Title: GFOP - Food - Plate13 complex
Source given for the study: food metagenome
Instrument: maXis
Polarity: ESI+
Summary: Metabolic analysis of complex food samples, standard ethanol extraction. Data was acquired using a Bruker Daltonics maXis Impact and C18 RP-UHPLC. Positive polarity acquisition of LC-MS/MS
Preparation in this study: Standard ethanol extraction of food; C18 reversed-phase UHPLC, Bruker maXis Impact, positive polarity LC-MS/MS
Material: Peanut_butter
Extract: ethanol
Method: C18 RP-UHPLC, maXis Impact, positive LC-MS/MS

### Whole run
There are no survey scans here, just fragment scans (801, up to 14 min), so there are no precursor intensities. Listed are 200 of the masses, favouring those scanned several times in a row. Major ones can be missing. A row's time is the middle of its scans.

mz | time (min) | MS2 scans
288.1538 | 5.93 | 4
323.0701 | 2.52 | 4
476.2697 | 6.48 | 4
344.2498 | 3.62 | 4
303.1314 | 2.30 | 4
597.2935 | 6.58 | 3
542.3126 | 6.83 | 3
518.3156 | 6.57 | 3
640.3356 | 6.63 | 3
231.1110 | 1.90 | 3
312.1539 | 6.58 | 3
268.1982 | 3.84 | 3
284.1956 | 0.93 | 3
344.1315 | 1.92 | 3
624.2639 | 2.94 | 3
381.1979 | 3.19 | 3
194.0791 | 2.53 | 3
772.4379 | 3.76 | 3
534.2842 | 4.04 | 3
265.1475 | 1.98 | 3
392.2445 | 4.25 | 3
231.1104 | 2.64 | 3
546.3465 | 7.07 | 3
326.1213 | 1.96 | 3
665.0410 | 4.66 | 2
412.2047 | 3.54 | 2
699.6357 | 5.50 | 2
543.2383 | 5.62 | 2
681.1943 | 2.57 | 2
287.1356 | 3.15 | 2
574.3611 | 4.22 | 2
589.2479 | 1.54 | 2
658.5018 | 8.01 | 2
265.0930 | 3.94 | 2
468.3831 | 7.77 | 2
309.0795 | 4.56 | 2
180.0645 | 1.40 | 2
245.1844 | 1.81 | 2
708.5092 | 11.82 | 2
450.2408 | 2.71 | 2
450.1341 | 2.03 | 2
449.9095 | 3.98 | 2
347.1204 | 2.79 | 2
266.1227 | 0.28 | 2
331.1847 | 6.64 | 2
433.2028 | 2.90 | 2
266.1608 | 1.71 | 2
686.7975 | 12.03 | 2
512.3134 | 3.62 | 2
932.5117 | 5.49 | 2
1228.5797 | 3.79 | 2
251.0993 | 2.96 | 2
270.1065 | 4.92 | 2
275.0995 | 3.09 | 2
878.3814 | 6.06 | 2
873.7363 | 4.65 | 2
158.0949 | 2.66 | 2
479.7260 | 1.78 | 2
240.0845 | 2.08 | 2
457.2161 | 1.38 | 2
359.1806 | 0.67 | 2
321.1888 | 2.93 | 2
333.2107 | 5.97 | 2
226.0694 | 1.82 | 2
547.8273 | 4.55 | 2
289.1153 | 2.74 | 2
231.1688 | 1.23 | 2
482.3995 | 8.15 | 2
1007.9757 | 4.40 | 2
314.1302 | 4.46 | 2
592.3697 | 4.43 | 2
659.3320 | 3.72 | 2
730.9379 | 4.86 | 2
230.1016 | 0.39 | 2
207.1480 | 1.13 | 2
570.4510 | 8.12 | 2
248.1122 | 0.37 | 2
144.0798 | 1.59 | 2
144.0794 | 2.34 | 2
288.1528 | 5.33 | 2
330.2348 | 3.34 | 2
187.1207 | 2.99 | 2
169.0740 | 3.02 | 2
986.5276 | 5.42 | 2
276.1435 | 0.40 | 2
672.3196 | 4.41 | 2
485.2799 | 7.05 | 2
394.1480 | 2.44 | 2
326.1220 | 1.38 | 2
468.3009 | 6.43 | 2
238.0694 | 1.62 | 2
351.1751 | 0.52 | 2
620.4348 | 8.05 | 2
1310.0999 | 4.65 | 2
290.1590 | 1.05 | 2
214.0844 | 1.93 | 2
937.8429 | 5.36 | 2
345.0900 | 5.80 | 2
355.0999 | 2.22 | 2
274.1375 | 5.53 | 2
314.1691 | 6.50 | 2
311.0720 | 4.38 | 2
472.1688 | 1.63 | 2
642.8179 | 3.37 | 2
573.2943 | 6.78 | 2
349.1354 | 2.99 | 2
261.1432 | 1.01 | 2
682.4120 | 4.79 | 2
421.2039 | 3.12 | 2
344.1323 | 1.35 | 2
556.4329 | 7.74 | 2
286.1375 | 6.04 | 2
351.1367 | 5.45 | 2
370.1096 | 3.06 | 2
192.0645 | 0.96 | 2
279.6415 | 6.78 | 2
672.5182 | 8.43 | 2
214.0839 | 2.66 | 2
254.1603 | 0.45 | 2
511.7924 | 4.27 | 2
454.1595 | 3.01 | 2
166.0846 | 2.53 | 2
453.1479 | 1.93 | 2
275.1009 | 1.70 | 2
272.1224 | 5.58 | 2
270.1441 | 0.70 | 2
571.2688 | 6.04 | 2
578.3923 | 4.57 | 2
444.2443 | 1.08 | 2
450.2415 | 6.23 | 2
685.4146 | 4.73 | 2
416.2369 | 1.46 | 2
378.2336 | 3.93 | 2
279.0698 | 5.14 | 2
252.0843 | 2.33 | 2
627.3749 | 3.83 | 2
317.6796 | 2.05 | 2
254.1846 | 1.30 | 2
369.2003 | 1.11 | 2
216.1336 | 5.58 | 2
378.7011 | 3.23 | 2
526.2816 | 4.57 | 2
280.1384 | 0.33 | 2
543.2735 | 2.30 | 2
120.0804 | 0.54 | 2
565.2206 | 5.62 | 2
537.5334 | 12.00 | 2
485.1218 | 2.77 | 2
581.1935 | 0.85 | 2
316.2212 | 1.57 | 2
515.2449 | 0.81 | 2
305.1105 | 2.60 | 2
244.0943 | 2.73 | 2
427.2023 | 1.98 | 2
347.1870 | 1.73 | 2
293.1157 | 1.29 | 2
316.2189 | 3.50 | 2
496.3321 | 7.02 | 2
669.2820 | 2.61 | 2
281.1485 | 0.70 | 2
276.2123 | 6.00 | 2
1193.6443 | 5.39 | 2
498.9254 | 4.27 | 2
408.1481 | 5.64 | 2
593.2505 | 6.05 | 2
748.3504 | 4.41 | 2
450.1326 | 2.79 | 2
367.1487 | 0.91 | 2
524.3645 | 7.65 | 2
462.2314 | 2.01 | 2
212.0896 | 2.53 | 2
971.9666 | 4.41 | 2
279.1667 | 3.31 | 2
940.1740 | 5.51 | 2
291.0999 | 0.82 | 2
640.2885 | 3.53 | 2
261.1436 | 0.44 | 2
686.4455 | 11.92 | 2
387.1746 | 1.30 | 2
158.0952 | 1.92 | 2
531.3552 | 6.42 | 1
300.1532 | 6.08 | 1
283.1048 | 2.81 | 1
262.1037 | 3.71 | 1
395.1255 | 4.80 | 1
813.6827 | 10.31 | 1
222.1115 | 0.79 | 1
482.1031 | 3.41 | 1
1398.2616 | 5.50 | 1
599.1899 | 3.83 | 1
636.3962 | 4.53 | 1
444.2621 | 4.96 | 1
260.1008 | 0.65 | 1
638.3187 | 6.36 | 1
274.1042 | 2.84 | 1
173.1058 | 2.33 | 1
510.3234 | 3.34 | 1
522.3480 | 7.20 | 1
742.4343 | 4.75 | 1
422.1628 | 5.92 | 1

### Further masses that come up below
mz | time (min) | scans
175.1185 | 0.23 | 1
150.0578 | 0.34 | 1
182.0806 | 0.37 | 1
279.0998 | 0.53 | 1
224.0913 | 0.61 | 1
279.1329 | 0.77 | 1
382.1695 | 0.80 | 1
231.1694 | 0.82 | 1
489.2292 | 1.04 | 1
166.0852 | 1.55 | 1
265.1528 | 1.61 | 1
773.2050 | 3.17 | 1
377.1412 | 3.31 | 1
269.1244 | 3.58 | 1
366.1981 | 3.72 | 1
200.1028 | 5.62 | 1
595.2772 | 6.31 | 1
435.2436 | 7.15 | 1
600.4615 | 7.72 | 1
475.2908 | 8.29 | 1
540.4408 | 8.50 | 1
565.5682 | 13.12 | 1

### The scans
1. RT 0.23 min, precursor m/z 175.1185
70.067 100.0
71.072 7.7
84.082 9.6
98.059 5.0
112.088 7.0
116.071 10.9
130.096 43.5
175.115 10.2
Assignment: [M+H]+ of C6H14N4O2, probably Arginine, NC(N)=NCCCC(N)C(=O)O. Likely class: Carboxylic acids and derivatives.
Peak assignments:
- 70.067 C4H8N+ loss of C2H7N3O2
- 84.082 C5H10N+ loss of CH5N3O2
- 98.059 C5H8NO+ loss of CH7N3O
- 112.088 C5H10N3+ loss of CH5NO2
- 116.071 C5H10NO2+ (*CCCC(N)C(=O)O)
- 130.096 C5H12N3O+ loss of CH3NO
Structure candidates for C6H14N4O2 [M+H]+, most likely first:
- Arginine, NC(N)=NCCCC(N)C(=O)O: 0.85
- not listed: 0.15

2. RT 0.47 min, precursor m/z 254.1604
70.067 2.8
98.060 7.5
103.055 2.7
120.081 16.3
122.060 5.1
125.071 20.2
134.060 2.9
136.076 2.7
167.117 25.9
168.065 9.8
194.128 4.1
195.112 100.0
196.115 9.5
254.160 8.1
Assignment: Tentatively Verpacamide A, NC(N)=NCCCC1NC(=O)C2CCCN2C1=O or a related isomer (C11H19N5O2, [M+H]+). Likely class: Carboxylic acids and derivatives.
Peak assignments:
- 98.060 C5H8NO+ loss of C6H12N4O
- 120.081 C8H10N+ loss of C3H10N4O2
- 122.060 C7H8NO+ loss of C4H12N4O
- 125.071 C6H9N2O+ loss of C5H11N3O
- 167.117 C9H15N2O+ loss of C2H5N3O
- 194.128 C10H16N3O+ loss of CH4N2O
- 195.112 C10H15N2O2+ loss of CH5N3
- 254.160 C11H20N5O2+ precursor

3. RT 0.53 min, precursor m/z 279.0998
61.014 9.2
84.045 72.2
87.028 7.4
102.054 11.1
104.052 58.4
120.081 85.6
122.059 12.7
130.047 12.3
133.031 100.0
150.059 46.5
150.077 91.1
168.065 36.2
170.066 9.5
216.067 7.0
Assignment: [M+H]+ of C10H18N2O5S, probably gamma-Glutamylmethionine, CSCCC(NC(=O)CCC(N)C(=O)O)C(=O)O.
Peak assignments:
- 84.045 C4H6NO+ loss of C6H13NO4S
- 102.054 C4H8NO2+ (*CCC(N)C(=O)O)
- 104.052 C4H10NS+ loss of C6H9NO5
- 120.081 C8H10N+
- 122.059 C7H8NO+
- 130.047 C5H8NO3+ (*C(=O)CCC(N)C(=O)O)
- 133.031 C5H9O2S+ (*C(CCSC)C(=O)O)
- 150.059 C5H12NO2S+ (*NC(CCSC)C(=O)O)
- 150.077 C5H12NO4+ loss of C5H7NOS
- 168.065 C8H10NO3+
- 216.067 C9H14NO3S+ loss of CH5NO2
Structure candidates for C10H18N2O5S [M+H]+, most likely first:
- gamma-Glutamylmethionine, CSCCC(NC(=O)CCC(N)C(=O)O)C(=O)O: 0.75
- not listed: 0.25

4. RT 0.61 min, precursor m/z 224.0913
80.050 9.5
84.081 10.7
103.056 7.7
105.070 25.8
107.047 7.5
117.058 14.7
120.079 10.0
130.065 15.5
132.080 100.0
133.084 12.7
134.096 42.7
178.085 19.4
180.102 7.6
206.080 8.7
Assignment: [M+H]+ of C11H13NO4; best candidate, uncertain: 2-(carboxymethylamino)-3-phenylpropanoic acid, O=C(O)CNC(Cc1ccccc1)C(=O)O. Likely class: Carboxylic acids and derivatives.
Peak assignments:
- 80.050 C5H6N+ loss of C6H8O4
- 84.081 C5H10N+ loss of C6H4O4
- 105.070 C8H9+ loss of C3H5NO4
- 107.047 C7H7O+ loss of C4H7NO3
- 120.079 C8H10N+ loss of C3H4O4
- 130.065 C9H8N+ loss of C2H6O4
- 132.080 C9H10N+ loss of C2H4O4
- 134.096 C9H12N+ loss of C2H2O4
- 178.085 C10H12NO2+ loss of CH2O2
- 180.102 C10H14NO2+ loss of CO2
- 206.080 C11H12NO3+ loss of H2O
Structure candidates for C11H13NO4 [M+H]+, most likely first:
- 2-(carboxymethylamino)-3-phenylpropanoic acid, O=C(O)CNC(Cc1ccccc1)C(=O)O: 0.56
- not listed: 0.44

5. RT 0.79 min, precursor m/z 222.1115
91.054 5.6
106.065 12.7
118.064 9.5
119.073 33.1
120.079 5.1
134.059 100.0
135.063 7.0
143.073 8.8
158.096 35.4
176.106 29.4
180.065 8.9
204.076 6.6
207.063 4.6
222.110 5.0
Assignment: [M+H]+ of C12H15NO3, probably 2-(2-oxopropylamino)-3-phenylpropanoic acid, CC(=O)CNC(Cc1ccccc1)C(=O)O.
Peak assignments:
- 91.054 C7H7+ benzyl/tropylium
- 106.065 C7H8N+ loss of C5H8O3
- 118.064 C8H8N+ loss of C4H8O3
- 120.079 C8H10N+ phenylalanine immonium
- 134.059 C8H8NO+ loss of C4H8O2
- 158.096 C11H12N+ loss of CH2O2 + H2O
- 176.106 C11H14NO+ loss of CH2O2
- 180.065 C9H10NO3+ loss of C3H6
- 222.110 C12H16NO3+ precursor
Structure candidates for C12H15NO3 [M+H]+, most likely first:
- 2-(2-oxopropylamino)-3-phenylpropanoic acid, CC(=O)CNC(Cc1ccccc1)C(=O)O: 0.71
- not listed: 0.29

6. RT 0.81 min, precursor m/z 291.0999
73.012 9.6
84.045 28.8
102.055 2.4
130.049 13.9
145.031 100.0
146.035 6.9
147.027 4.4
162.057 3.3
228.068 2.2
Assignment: C11H18N2O5S, seen as [M+H]+. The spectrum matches Glutamyl-S-allylcysteine, N(C(=O)CCC(N)C(=O)O)C(CSCC=C)C(=O)O (MSI level 2).
Peak assignments:
- 73.012 C3H5S+
- 84.045 C4H6NO+
- 130.049 C5H8NO3+ (*C(=O)CCC(N)C(=O)O)
- 145.031 C6H9O2S+ (*C(CSCC=C)C(=O)O)
- 162.057 C6H12NO2S+ (*NC(CSCC=C)C(=O)O)
- 228.068 C10H14NO3S+ loss of CH5NO2

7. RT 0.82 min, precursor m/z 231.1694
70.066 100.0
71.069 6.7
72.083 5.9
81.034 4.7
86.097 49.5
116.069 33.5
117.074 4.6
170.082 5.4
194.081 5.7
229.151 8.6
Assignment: Tentatively H-Ile-Val-OH, CCC(C)C(N)C(=O)NC(C(=O)O)C(C)C or a related isomer (C11H22N2O3, [M+H]+). Likely class: Carboxylic acids and derivatives.
Peak assignments:
- 70.066 C4H8N+ loss of C7H15NO3
- 81.034 C5H5O+
- 86.097 C5H12N+ loss of C6H11NO3
- 116.069 C5H10NO2+ loss of C6H13NO
Structure candidates for C11H22N2O3 [M+H]+, most likely first:
- H-Ile-Val-OH, CCC(C)C(N)C(=O)NC(C(=O)O)C(C)C: 0.11
- Leucylvaline, CC(C)CC(N)C(=O)NC(C(=O)O)C(C)C: 0.09
- not listed: 0.80

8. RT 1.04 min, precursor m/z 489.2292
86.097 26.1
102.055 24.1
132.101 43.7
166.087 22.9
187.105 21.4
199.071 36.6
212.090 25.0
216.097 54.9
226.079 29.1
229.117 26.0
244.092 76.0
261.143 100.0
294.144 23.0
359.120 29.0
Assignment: Tentatively CCC(C)C(NC(=O)C(CC(N)=O)NC(=O)C(CCC(=O)O)NC(=O)C(N)CC(N)=O)C(=O)O or a related isomer (C19H32N6O9, [M+H]+).
Peak assignments:
- 86.097 C5H12N+
- 102.055 C4H8NO2+
- 132.101 C6H14NO2+
- 166.087 C9H12NO2+
- 216.097 C8H14N3O4+
- 244.092 C9H14N3O5+
- 294.144 C14H20N3O4+ loss of C5H13N3O5
Structure candidates for C19H32N6O9 [M+H]+, most likely first:
- CCC(C)C(NC(=O)C(CC(N)=O)NC(=O)C(CCC(=O)O)NC(=O)C(N)CC(N)=O)C(=O)O: 0.25
- CC(C)CC(NC(=O)C(CC(N)=O)NC(=O)C(CCC(=O)O)NC(=O)C(N)CC(N)=O)C(=O)O (in silico): 0.08
- not listed: 0.67

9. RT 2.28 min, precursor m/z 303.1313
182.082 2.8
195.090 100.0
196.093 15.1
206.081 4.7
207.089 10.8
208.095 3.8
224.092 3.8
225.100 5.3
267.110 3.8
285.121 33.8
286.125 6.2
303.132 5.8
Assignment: [M+H]+ of C16H18N2O4; best candidate, uncertain: Aspergillspin B, OCC(O)C(O)CC(O)c1nccc2c1[nH]c1ccccc12. Likely class: Harmala alkaloids.
Peak assignments:
- 195.090 C13H11N2+ loss of C3H8O4
- 206.081 C11H12NO3+ loss of C5H7NO
- 207.089 C14H11N2+
- 225.100 C14H13N2O+ loss of C2H6O3
- 285.121 C16H17N2O3+ loss of H2O
- 303.132 C16H19N2O4+ precursor
Structure candidates for C16H18N2O4 [M+H]+, most likely first:
- Aspergillspin B, OCC(O)C(O)CC(O)c1nccc2c1[nH]c1ccccc12: 0.63
- not listed: 0.37

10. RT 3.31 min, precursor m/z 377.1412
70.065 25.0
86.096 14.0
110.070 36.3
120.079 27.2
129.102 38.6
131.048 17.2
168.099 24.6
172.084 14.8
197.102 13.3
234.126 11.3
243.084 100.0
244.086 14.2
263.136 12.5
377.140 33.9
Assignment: [M+H]+ of C17H20N4O6; best candidate, uncertain: Riboflavin, Cc1cc2nc3c(=O)[nH]c(=O)nc-3n(CC(O)C(O)C(O)CO)c2cc1C. Likely class: Pteridines and derivatives.
Peak assignments:
- 70.065 C4H8N+
- 86.096 C5H12N+
- 110.070 C5H8N3+
- 120.079 C8H10N+
- 129.102 C6H13N2O+
- 131.048 C9H7O+
- 168.099 C4H14N3O4+
- 377.140 C17H21N4O6+ precursor
Structure candidates for C17H20N4O6 [M+H]+, most likely first:
- Riboflavin, Cc1cc2nc3c(=O)[nH]c(=O)nc-3n(CC(O)C(O)C(O)CO)c2cc1C: 0.66
- Cc1cc2nc3[nH]c(=O)n(CC(O)C(O)C(O)CO)c(=O)c3nc2cc1C: 0.07
- Cc1cc2nc(-c3nnco3)c(=O)n(CC(O)C(O)C(O)CO)c2cc1C: 0.05
- Cc1cccc2c1nc1c(=O)n(C)c(=O)nc-1n2CC(O)C(O)C(O)CO: 0.05
- Cc1cc2nc3c(=O)[nH]c(=O)[nH]c3nc2cc1CCC(O)C(O)C(O)CO: 0.04
- not listed: 0.13

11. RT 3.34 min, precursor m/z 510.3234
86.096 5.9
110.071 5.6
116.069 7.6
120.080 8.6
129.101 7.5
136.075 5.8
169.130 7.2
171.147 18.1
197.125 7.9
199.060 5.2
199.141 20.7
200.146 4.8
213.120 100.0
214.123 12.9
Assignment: Likely CC(C)C(N)C(=O)NC(C(=O)NC(C(=O)N1CCCC1C(=O)N1CCCC1C(=O)O)C(C)C)C(C)C or a close isomer (C25H43N5O6, [M+H]+). Likely class: Polypeptides.
Peak assignments:
- 86.096 C5H12N+
- 110.071 C5H8N3+
- 120.080 C8H10N+
- 129.101 C6H13N2O+
- 136.075 C8H10NO+
- 171.147 C9H19N2O+
- 197.125 C5H17N4O4+

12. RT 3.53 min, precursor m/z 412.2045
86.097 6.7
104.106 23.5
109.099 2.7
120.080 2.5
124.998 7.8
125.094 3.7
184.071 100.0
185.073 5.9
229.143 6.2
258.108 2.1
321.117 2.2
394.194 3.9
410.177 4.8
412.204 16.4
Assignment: Tentatively the lipid LPC 9:1;O (C17H34NO8P, [M+H]+).
Peak assignments:
- 86.097 C5H12N+
- 104.106 C5H14NO+
- 124.998 C2H6O4P+
- 184.071 C5H15NO4P+
- 229.143 C12H21O4+ loss of C5H14NO4P
- 412.204 C17H35NO8P+ precursor

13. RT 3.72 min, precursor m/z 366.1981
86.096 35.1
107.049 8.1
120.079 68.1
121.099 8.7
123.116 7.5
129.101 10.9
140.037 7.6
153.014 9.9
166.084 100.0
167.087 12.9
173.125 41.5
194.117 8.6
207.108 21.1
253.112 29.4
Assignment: Tentatively Ser-Phe-Leu, CC(C)CC(NC(=O)C(Cc1ccccc1)NC(=O)C(N)CO)C(=O)O or a related isomer (C18H27N3O5, [M+H]+). Likely class: Polypeptides.
Peak assignments:
- 86.096 C5H12N+
- 107.049 C7H7O+
- 120.079 C8H10N+
- 121.099 C9H13+
- 123.116 C9H15+
- 129.101 C6H13N2O+
- 166.084 C9H12NO2+
- 194.117 C11H16NO2+ loss of C7H12N2O3

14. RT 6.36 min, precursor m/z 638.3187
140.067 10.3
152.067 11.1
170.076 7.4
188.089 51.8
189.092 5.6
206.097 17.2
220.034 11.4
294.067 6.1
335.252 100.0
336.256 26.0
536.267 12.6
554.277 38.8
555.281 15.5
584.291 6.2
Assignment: Tentatively Hexosyl LPE 18:3, CCC=CCC=CCC=CCCCCCCCC(=O)OC(CO)COP(=O)(O)OCCNC1OC(CO)C(O)C(O)C1O or a related isomer (C29H52NO12P, [M+H]+). Likely class: Glycerophospholipids.
Peak assignments:
- 188.089 C8H14NO4+
- 206.097 C15H12N+
- 220.034 C7H11NO5P+
- 584.291 C29H47NO9P+ loss of 3 H2O
Structure candidates for C29H52NO12P [M+H]+, most likely first:
- Hexosyl LPE 18:3, CCC=CCC=CCC=CCCCCCCCC(=O)OC(CO)COP(=O)(O)OCCNC1OC(CO)C(O)C(O)C1O: 0.19
- CCC=CCC=CCC=CCCCCCCCC(=O)OCC(O)COP(=O)(O)OCCNCC1(O)OCC(O)C(O)C1O (in silico): 0.07
- CCC=CCC=CCC=CCCCCCCCC(=O)OC(CO)COP(=O)(O)OCCNCC1(O)OCC(O)C(O)C1O (in silico): 0.04
- not listed: 0.70

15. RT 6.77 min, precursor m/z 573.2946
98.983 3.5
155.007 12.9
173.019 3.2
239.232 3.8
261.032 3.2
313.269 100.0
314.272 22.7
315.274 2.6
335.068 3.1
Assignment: Probably LPI 16:0, C25H49O12P, as [M+H]+.
Peak assignments:
- 313.269 C19H37O3+

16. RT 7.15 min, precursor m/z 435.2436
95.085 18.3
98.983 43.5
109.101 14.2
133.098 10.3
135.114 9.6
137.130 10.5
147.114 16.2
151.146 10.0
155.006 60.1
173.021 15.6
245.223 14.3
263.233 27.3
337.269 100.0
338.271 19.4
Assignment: Probably LPA 18:2, C21H39O7P, as [M+H]+. This scan alone may not settle the call.
Peak assignments:
- 95.085 C7H11+
- 98.983 H4O4P+
- 109.101 C8H13+
- 151.146 C11H19+
- 245.223 C18H29+
- 337.269 C21H37O3+ loss of H3PO4

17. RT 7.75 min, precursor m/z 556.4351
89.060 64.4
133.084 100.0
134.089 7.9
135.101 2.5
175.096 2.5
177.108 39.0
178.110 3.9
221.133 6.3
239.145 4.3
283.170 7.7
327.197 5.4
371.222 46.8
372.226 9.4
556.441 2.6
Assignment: Likely Octaethylene glycol monododecyl ether, CCCCCCCCCCCCOCCOCCOCCOCCOCCOCCOCCOCCO or a close isomer (C28H58O9, [M+NH4]+).
Peak assignments:
- 89.060 C4H9O2+
- 133.084 C6H13O3+
- 221.133 C17H17+
- 239.145 C10H23O6+
- 327.197 C14H31O8+
- 371.222 C16H35O9+ loss of C12H27N
- 556.441 C28H62NO9+ precursor

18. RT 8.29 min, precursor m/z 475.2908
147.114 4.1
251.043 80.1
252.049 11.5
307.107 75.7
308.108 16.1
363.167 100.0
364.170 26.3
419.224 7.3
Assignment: [M+H]+ of C28H43O4P; best candidate, uncertain: bis(2,4-ditert-butylphenyl) hydrogen phosphate, CC(C)(C)c1ccc(OP(=O)(O)Oc2ccc(C(C)(C)C)cc2C(C)(C)C)c(C(C)(C)C)c1.
Peak assignments:
- 251.043 C12H12O4P+
- 307.107 C16H20O4P+ loss of C12H24
- 363.167 C20H28O4P+ loss of C8H16
Structure candidates for C28H43O4P [M+H]+, most likely first:
- bis(2,4-ditert-butylphenyl) hydrogen phosphate, CC(C)(C)c1ccc(OP(=O)(O)Oc2ccc(C(C)(C)C)cc2C(C)(C)C)c(C(C)(C)C)c1: 0.58
- not listed: 0.42

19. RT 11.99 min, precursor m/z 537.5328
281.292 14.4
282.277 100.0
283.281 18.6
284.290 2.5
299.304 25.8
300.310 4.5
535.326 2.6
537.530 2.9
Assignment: Tentatively N-[2-(hexadecanoylamino)ethyl]hexadecanamide, CCCCCCCCCCCCCCCC(=O)NCCNC(=O)CCCCCCCCCCCCCCC or a related isomer (C34H68N2O2, [M+H]+). Likely class: Fatty Acyls.
Peak assignments:
- 281.292 C18H37N2+
- 282.277 C18H36NO+
- 299.304 C18H39N2O+
- 537.530 C34H69N2O2+ precursor

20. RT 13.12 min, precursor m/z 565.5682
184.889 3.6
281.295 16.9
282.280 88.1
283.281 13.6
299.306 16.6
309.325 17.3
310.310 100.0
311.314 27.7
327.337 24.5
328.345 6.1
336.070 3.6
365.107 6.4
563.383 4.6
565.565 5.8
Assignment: Tentatively N-[2-(hexadecanoylamino)ethyl]octadecanamide, CCCCCCCCCCCCCCCCCC(=O)NCCNC(=O)CCCCCCCCCCCCCCC or a related isomer (C36H72N2O2, [M+H]+). Likely class: Fatty Acyls.
Peak assignments:
- 281.295 C18H37N2+
- 282.280 C18H36NO+
- 299.306 C18H39N2O+
- 309.325 C20H41N2+
- 310.310 C20H40NO+
- 327.337 C20H43N2O+
- 565.565 C36H73N2O2+ precursor

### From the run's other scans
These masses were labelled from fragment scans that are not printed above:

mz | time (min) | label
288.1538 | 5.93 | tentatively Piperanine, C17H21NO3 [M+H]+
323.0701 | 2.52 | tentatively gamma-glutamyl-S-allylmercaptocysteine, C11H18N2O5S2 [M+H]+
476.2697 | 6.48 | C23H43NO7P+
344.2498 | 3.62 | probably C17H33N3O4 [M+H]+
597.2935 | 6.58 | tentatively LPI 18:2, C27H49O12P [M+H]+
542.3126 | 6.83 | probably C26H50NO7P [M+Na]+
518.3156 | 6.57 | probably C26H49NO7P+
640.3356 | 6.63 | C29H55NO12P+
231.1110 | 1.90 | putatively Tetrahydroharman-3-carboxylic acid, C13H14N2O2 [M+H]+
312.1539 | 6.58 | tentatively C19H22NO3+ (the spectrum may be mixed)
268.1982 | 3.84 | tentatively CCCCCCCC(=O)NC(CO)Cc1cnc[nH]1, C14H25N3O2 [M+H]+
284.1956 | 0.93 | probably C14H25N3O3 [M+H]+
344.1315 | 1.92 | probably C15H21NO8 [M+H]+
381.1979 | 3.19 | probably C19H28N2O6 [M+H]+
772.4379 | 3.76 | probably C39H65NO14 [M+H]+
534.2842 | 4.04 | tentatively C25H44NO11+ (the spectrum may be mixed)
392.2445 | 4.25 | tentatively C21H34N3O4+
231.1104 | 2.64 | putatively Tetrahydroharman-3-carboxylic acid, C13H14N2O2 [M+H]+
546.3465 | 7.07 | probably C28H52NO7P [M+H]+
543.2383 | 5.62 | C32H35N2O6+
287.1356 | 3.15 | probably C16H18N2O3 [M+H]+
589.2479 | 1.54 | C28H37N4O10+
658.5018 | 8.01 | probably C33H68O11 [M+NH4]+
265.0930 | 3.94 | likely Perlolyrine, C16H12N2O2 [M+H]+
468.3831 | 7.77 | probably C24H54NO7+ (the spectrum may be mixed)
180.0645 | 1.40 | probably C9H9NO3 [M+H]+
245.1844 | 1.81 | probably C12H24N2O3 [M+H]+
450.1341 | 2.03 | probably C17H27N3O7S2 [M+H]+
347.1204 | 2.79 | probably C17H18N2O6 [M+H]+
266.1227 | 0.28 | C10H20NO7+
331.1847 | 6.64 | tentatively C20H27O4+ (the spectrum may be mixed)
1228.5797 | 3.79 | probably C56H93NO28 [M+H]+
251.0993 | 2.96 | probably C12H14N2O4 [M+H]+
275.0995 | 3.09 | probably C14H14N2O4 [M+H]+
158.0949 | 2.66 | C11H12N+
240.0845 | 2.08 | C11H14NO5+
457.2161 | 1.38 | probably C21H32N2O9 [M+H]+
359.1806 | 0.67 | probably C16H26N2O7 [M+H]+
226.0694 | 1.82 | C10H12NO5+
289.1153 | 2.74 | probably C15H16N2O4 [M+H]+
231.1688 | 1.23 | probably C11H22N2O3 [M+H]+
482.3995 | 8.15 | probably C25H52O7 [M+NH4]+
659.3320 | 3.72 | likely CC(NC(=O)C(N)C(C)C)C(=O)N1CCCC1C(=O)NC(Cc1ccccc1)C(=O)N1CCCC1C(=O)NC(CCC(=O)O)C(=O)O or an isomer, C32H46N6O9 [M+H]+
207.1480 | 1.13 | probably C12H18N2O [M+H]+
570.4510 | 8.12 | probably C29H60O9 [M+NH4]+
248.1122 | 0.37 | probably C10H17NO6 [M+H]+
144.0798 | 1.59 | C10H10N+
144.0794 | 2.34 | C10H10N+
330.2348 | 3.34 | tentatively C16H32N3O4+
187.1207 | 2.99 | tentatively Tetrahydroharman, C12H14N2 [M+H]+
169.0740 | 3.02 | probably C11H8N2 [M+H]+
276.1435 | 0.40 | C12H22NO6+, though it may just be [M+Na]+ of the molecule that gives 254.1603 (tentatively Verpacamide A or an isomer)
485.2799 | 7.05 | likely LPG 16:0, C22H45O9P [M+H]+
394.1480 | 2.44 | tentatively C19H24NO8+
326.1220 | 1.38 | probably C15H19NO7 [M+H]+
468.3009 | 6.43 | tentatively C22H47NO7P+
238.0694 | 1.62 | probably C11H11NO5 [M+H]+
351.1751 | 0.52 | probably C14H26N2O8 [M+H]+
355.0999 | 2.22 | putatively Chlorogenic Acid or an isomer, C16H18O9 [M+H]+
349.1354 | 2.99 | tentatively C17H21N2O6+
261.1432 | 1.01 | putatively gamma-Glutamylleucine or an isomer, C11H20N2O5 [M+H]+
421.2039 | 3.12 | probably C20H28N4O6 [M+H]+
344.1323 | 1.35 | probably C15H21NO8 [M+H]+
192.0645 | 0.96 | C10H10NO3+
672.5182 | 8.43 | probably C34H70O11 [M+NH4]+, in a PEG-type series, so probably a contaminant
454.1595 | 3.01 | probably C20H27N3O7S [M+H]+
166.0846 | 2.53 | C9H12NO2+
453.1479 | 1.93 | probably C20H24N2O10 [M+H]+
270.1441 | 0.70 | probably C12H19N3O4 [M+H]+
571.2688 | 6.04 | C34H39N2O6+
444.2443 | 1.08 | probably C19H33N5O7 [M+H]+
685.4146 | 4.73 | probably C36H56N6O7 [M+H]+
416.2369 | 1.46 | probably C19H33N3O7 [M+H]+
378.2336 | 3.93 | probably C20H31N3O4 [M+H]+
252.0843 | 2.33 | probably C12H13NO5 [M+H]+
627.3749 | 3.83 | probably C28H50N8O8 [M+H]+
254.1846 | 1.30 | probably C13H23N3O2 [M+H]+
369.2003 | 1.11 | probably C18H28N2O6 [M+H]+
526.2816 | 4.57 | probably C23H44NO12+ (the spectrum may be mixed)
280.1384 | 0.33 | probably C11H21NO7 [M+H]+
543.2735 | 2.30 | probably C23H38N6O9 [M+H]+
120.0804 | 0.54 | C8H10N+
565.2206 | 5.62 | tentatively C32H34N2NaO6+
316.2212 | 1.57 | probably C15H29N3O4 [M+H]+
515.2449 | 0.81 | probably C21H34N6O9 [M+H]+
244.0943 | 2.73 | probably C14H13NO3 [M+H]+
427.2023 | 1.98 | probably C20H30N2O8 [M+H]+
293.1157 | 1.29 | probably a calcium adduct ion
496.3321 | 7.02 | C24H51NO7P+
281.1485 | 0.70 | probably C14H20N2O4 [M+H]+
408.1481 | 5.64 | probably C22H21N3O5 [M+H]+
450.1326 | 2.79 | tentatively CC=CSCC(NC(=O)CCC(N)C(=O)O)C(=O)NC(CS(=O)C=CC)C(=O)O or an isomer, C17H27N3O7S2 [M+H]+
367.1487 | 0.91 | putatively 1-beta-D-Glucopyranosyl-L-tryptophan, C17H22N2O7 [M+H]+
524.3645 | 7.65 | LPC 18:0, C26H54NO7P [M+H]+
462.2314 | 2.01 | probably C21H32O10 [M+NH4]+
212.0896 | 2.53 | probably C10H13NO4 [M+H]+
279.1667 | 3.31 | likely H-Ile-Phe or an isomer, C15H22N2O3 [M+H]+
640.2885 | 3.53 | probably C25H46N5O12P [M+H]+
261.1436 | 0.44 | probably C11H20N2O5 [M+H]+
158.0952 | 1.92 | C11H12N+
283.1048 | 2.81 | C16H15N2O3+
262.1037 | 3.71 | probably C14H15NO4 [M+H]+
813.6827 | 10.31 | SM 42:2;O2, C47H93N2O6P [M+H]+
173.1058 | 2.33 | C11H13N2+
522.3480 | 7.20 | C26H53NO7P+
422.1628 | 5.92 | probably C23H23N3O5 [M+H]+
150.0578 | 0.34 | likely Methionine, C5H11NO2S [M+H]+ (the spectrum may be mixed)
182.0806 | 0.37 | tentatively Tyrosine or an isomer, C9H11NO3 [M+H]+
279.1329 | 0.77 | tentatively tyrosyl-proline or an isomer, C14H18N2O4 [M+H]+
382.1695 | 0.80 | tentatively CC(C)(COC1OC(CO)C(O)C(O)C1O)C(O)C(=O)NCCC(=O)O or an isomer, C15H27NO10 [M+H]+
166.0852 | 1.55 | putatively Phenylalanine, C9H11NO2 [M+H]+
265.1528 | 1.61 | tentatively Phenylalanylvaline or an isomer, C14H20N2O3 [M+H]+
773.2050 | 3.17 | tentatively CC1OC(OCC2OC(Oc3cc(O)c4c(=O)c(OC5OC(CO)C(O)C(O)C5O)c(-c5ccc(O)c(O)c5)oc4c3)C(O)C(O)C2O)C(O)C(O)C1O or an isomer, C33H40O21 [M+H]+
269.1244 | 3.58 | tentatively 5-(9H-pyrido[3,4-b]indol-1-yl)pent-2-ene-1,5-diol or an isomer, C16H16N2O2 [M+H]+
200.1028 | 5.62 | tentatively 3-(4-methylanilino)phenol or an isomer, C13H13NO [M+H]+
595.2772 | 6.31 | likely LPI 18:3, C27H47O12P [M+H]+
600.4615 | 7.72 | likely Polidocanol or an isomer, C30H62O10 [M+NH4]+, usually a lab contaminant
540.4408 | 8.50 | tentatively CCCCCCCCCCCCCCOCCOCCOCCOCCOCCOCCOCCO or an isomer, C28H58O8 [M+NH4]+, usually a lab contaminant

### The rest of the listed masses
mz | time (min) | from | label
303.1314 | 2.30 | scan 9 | tentatively Aspergillspin B, C16H18N2O4 [M+H]+
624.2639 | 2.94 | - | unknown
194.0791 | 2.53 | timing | probably [M+H-H2O]+ of the molecule that gives 212.0896 (C10H13NO4)
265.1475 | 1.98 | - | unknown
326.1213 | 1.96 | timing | probably [M+H-H2O]+ of the molecule that gives 344.1315 (C15H21NO8)
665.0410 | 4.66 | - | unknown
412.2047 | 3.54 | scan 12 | tentatively LPC 9:1;O, C17H34NO8P [M+H]+
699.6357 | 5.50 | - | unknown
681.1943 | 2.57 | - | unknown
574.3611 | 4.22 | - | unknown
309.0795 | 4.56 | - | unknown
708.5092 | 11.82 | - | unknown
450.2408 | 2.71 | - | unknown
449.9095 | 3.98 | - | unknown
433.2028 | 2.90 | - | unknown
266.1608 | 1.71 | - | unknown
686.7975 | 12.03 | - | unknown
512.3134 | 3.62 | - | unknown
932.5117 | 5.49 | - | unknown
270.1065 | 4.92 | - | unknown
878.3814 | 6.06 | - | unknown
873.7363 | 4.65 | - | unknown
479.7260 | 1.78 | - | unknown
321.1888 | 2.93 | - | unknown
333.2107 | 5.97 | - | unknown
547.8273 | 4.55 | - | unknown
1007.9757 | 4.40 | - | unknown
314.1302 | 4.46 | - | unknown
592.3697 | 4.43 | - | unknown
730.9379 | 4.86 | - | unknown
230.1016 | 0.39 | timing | probably [M+H-H2O]+ of the molecule that gives 248.1122 (C10H17NO6)
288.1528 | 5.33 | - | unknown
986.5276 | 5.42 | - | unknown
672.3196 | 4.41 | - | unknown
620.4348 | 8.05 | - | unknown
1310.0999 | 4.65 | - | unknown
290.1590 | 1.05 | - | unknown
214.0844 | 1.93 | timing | probably [M+H-NH3]+ of the molecule that gives 231.1110 (putatively Tetrahydroharman-3-carboxylic acid)
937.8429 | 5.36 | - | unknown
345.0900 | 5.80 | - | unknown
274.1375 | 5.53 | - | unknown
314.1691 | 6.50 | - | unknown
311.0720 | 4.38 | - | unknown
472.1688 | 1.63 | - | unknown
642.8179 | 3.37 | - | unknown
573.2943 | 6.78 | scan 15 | likely LPI 16:0, C25H49O12P [M+H]+
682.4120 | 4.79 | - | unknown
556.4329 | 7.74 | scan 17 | likely Octaethylene glycol monododecyl ether or an isomer, C28H58O9 [M+NH4]+, usually a lab contaminant
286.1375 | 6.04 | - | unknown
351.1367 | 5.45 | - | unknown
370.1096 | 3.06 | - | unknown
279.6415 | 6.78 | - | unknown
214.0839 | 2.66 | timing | probably [M+H-NH3]+ of the molecule that gives 231.1104 (putatively Tetrahydroharman-3-carboxylic acid)
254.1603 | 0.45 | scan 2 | tentatively Verpacamide A or an isomer, C11H19N5O2 [M+H]+
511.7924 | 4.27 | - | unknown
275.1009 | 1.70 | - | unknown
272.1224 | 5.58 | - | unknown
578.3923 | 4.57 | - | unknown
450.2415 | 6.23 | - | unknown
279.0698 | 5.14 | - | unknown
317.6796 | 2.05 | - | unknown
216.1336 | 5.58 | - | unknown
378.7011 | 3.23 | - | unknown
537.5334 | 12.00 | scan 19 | tentatively N-[2-(hexadecanoylamino)ethyl]hexadecanamide or an isomer, C34H68N2O2 [M+H]+, usually a lab contaminant
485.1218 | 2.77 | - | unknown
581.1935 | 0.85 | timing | probably [2M+H]+ of the molecule that gives 291.0999 (putatively Glutamyl-S-allylcysteine)
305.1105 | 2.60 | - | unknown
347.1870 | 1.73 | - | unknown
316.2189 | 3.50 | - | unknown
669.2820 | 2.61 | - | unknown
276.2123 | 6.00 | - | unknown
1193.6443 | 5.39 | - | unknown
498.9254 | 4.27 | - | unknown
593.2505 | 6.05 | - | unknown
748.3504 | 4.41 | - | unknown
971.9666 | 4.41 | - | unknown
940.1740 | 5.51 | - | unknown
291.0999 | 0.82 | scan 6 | putatively Glutamyl-S-allylcysteine, C11H18N2O5S [M+H]+
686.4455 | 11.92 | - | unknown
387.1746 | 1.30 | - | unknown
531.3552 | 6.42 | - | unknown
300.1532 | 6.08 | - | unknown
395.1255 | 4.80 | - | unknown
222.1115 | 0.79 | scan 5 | likely 2-(2-oxopropylamino)-3-phenylpropanoic acid, C12H15NO3 [M+H]+
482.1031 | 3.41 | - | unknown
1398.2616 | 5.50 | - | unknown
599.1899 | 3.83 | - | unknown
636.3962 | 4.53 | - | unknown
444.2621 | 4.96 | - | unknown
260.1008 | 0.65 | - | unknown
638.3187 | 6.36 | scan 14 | tentatively Hexosyl LPE 18:3 or an isomer, C29H52NO12P [M+H]+
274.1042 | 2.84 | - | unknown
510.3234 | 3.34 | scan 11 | likely CC(C)C(N)C(=O)NC(C(=O)NC(C(=O)N1CCCC1C(=O)N1CCCC1C(=O)O)C(C)C)C(C)C or an isomer, C25H43N5O6 [M+H]+
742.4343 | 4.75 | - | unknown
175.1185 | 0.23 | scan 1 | likely Arginine, C6H14N4O2 [M+H]+
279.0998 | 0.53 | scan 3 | likely gamma-Glutamylmethionine, C10H18N2O5S [M+H]+
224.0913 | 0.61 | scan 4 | tentatively 2-(carboxymethylamino)-3-phenylpropanoic acid, C11H13NO4 [M+H]+
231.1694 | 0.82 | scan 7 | tentatively H-Ile-Val-OH or an isomer, C11H22N2O3 [M+H]+
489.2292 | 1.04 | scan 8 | tentatively CCC(C)C(NC(=O)C(CC(N)=O)NC(=O)C(CCC(=O)O)NC(=O)C(N)CC(N)=O)C(=O)O or an isomer, C19H32N6O9 [M+H]+
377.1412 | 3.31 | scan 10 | tentatively Riboflavin, C17H20N4O6 [M+H]+
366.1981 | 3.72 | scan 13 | tentatively Ser-Phe-Leu or an isomer, C18H27N3O5 [M+H]+
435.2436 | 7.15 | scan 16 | likely LPA 18:2, C21H39O7P [M+H]+
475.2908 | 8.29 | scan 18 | tentatively bis(2,4-ditert-butylphenyl) hydrogen phosphate, C28H43O4P [M+H]+, usually a lab contaminant
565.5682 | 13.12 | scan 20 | tentatively N-[2-(hexadecanoylamino)ethyl]octadecanamide or an isomer, C36H72N2O2 [M+H]+, usually a lab contaminant

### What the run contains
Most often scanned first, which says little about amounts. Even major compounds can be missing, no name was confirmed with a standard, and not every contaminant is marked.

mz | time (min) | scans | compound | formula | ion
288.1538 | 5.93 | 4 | tentatively Piperanine | C17H21NO3 | [M+H]+
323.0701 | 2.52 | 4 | tentatively gamma-glutamyl-S-allylmercaptocysteine | C11H18N2O5S2 | [M+H]+
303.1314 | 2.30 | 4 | tentatively Aspergillspin B | C16H18N2O4 | [M+H]+
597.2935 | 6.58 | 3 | tentatively LPI 18:2 | C27H49O12P | [M+H]+
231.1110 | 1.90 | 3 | putatively Tetrahydroharman-3-carboxylic acid | C13H14N2O2 | [M+H]+
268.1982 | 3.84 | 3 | tentatively CCCCCCCC(=O)NC(CO)Cc1cnc[nH]1 | C14H25N3O2 | [M+H]+
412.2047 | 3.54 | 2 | tentatively LPC 9:1;O | C17H34NO8P | [M+H]+
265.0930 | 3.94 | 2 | likely Perlolyrine | C16H12N2O2 | [M+H]+
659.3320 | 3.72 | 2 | likely CC(NC(=O)C(N)C(C)C)C(=O)N1CCCC1C(=O)NC(Cc1ccccc1)C(=O)N1CCCC1C(=O)NC(CCC(=O)O)C(=O)O or an isomer | C32H46N6O9 | [M+H]+
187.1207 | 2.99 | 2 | tentatively Tetrahydroharman | C12H14N2 | [M+H]+
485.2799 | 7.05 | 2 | likely LPG 16:0 | C22H45O9P | [M+H]+
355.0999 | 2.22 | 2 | putatively Chlorogenic Acid or an isomer | C16H18O9 | [M+H]+
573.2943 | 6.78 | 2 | likely LPI 16:0 | C25H49O12P | [M+H]+
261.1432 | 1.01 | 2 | putatively gamma-Glutamylleucine or an isomer | C11H20N2O5 | [M+H]+
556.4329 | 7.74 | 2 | likely Octaethylene glycol monododecyl ether or an isomer, usually a lab contaminant | C28H58O9 | [M+NH4]+
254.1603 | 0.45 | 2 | tentatively Verpacamide A or an isomer | C11H19N5O2 | [M+H]+
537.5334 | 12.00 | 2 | tentatively N-[2-(hexadecanoylamino)ethyl]hexadecanamide or an isomer, usually a lab contaminant | C34H68N2O2 | [M+H]+
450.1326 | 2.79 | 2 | tentatively CC=CSCC(NC(=O)CCC(N)C(=O)O)C(=O)NC(CS(=O)C=CC)C(=O)O or an isomer | C17H27N3O7S2 | [M+H]+
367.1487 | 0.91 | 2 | putatively 1-beta-D-Glucopyranosyl-L-tryptophan | C17H22N2O7 | [M+H]+
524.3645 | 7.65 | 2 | LPC 18:0 | C26H54NO7P | [M+H]+
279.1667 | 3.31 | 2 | likely H-Ile-Phe or an isomer | C15H22N2O3 | [M+H]+
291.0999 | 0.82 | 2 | putatively Glutamyl-S-allylcysteine | C11H18N2O5S | [M+H]+
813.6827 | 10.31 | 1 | SM 42:2;O2 | C47H93N2O6P | [M+H]+
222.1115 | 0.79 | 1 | likely 2-(2-oxopropylamino)-3-phenylpropanoic acid | C12H15NO3 | [M+H]+
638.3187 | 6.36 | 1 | tentatively Hexosyl LPE 18:3 or an isomer | C29H52NO12P | [M+H]+
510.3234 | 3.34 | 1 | likely CC(C)C(N)C(=O)NC(C(=O)NC(C(=O)N1CCCC1C(=O)N1CCCC1C(=O)O)C(C)C)C(C)C or an isomer | C25H43N5O6 | [M+H]+
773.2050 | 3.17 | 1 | tentatively CC1OC(OCC2OC(Oc3cc(O)c4c(=O)c(OC5OC(CO)C(O)C(O)C5O)c(-c5ccc(O)c(O)c5)oc4c3)C(O)C(O)C2O)C(O)C(O)C1O or an isomer | C33H40O21 | [M+H]+
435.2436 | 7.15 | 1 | likely LPA 18:2 | C21H39O7P | [M+H]+
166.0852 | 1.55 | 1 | putatively Phenylalanine | C9H11NO2 | [M+H]+
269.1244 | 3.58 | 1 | tentatively 5-(9H-pyrido[3,4-b]indol-1-yl)pent-2-ene-1,5-diol or an isomer | C16H16N2O2 | [M+H]+
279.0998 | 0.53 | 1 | likely gamma-Glutamylmethionine | C10H18N2O5S | [M+H]+
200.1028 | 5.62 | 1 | tentatively 3-(4-methylanilino)phenol or an isomer | C13H13NO | [M+H]+
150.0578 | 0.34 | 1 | likely Methionine (the spectrum may be mixed) | C5H11NO2S | [M+H]+
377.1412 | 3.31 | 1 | tentatively Riboflavin | C17H20N4O6 | [M+H]+
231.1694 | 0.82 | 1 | tentatively H-Ile-Val-OH or an isomer | C11H22N2O3 | [M+H]+
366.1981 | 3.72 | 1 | tentatively Ser-Phe-Leu or an isomer | C18H27N3O5 | [M+H]+
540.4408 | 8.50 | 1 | tentatively CCCCCCCCCCCCCCOCCOCCOCCOCCOCCOCCOCCO or an isomer, usually a lab contaminant | C28H58O8 | [M+NH4]+
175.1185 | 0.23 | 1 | likely Arginine | C6H14N4O2 | [M+H]+
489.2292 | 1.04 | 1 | tentatively CCC(C)C(NC(=O)C(CC(N)=O)NC(=O)C(CCC(=O)O)NC(=O)C(N)CC(N)=O)C(=O)O or an isomer | C19H32N6O9 | [M+H]+
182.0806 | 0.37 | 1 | tentatively Tyrosine or an isomer | C9H11NO3 | [M+H]+
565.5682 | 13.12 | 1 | tentatively N-[2-(hexadecanoylamino)ethyl]octadecanamide or an isomer, usually a lab contaminant | C36H72N2O2 | [M+H]+
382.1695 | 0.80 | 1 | tentatively CC(C)(COC1OC(CO)C(O)C(O)C1O)C(O)C(=O)NCCC(=O)O or an isomer | C15H27NO10 | [M+H]+
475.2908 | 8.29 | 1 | tentatively bis(2,4-ditert-butylphenyl) hydrogen phosphate, usually a lab contaminant | C28H43O4P | [M+H]+
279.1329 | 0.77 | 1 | tentatively tyrosyl-proline or an isomer | C14H18N2O4 | [M+H]+
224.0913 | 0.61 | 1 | tentatively 2-(carboxymethylamino)-3-phenylpropanoic acid | C11H13NO4 | [M+H]+
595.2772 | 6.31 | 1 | likely LPI 18:3 | C27H47O12P | [M+H]+
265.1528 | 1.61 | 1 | tentatively Phenylalanylvaline or an isomer | C14H20N2O3 | [M+H]+
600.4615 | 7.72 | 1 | likely Polidocanol or an isomer, usually a lab contaminant | C30H62O10 | [M+NH4]+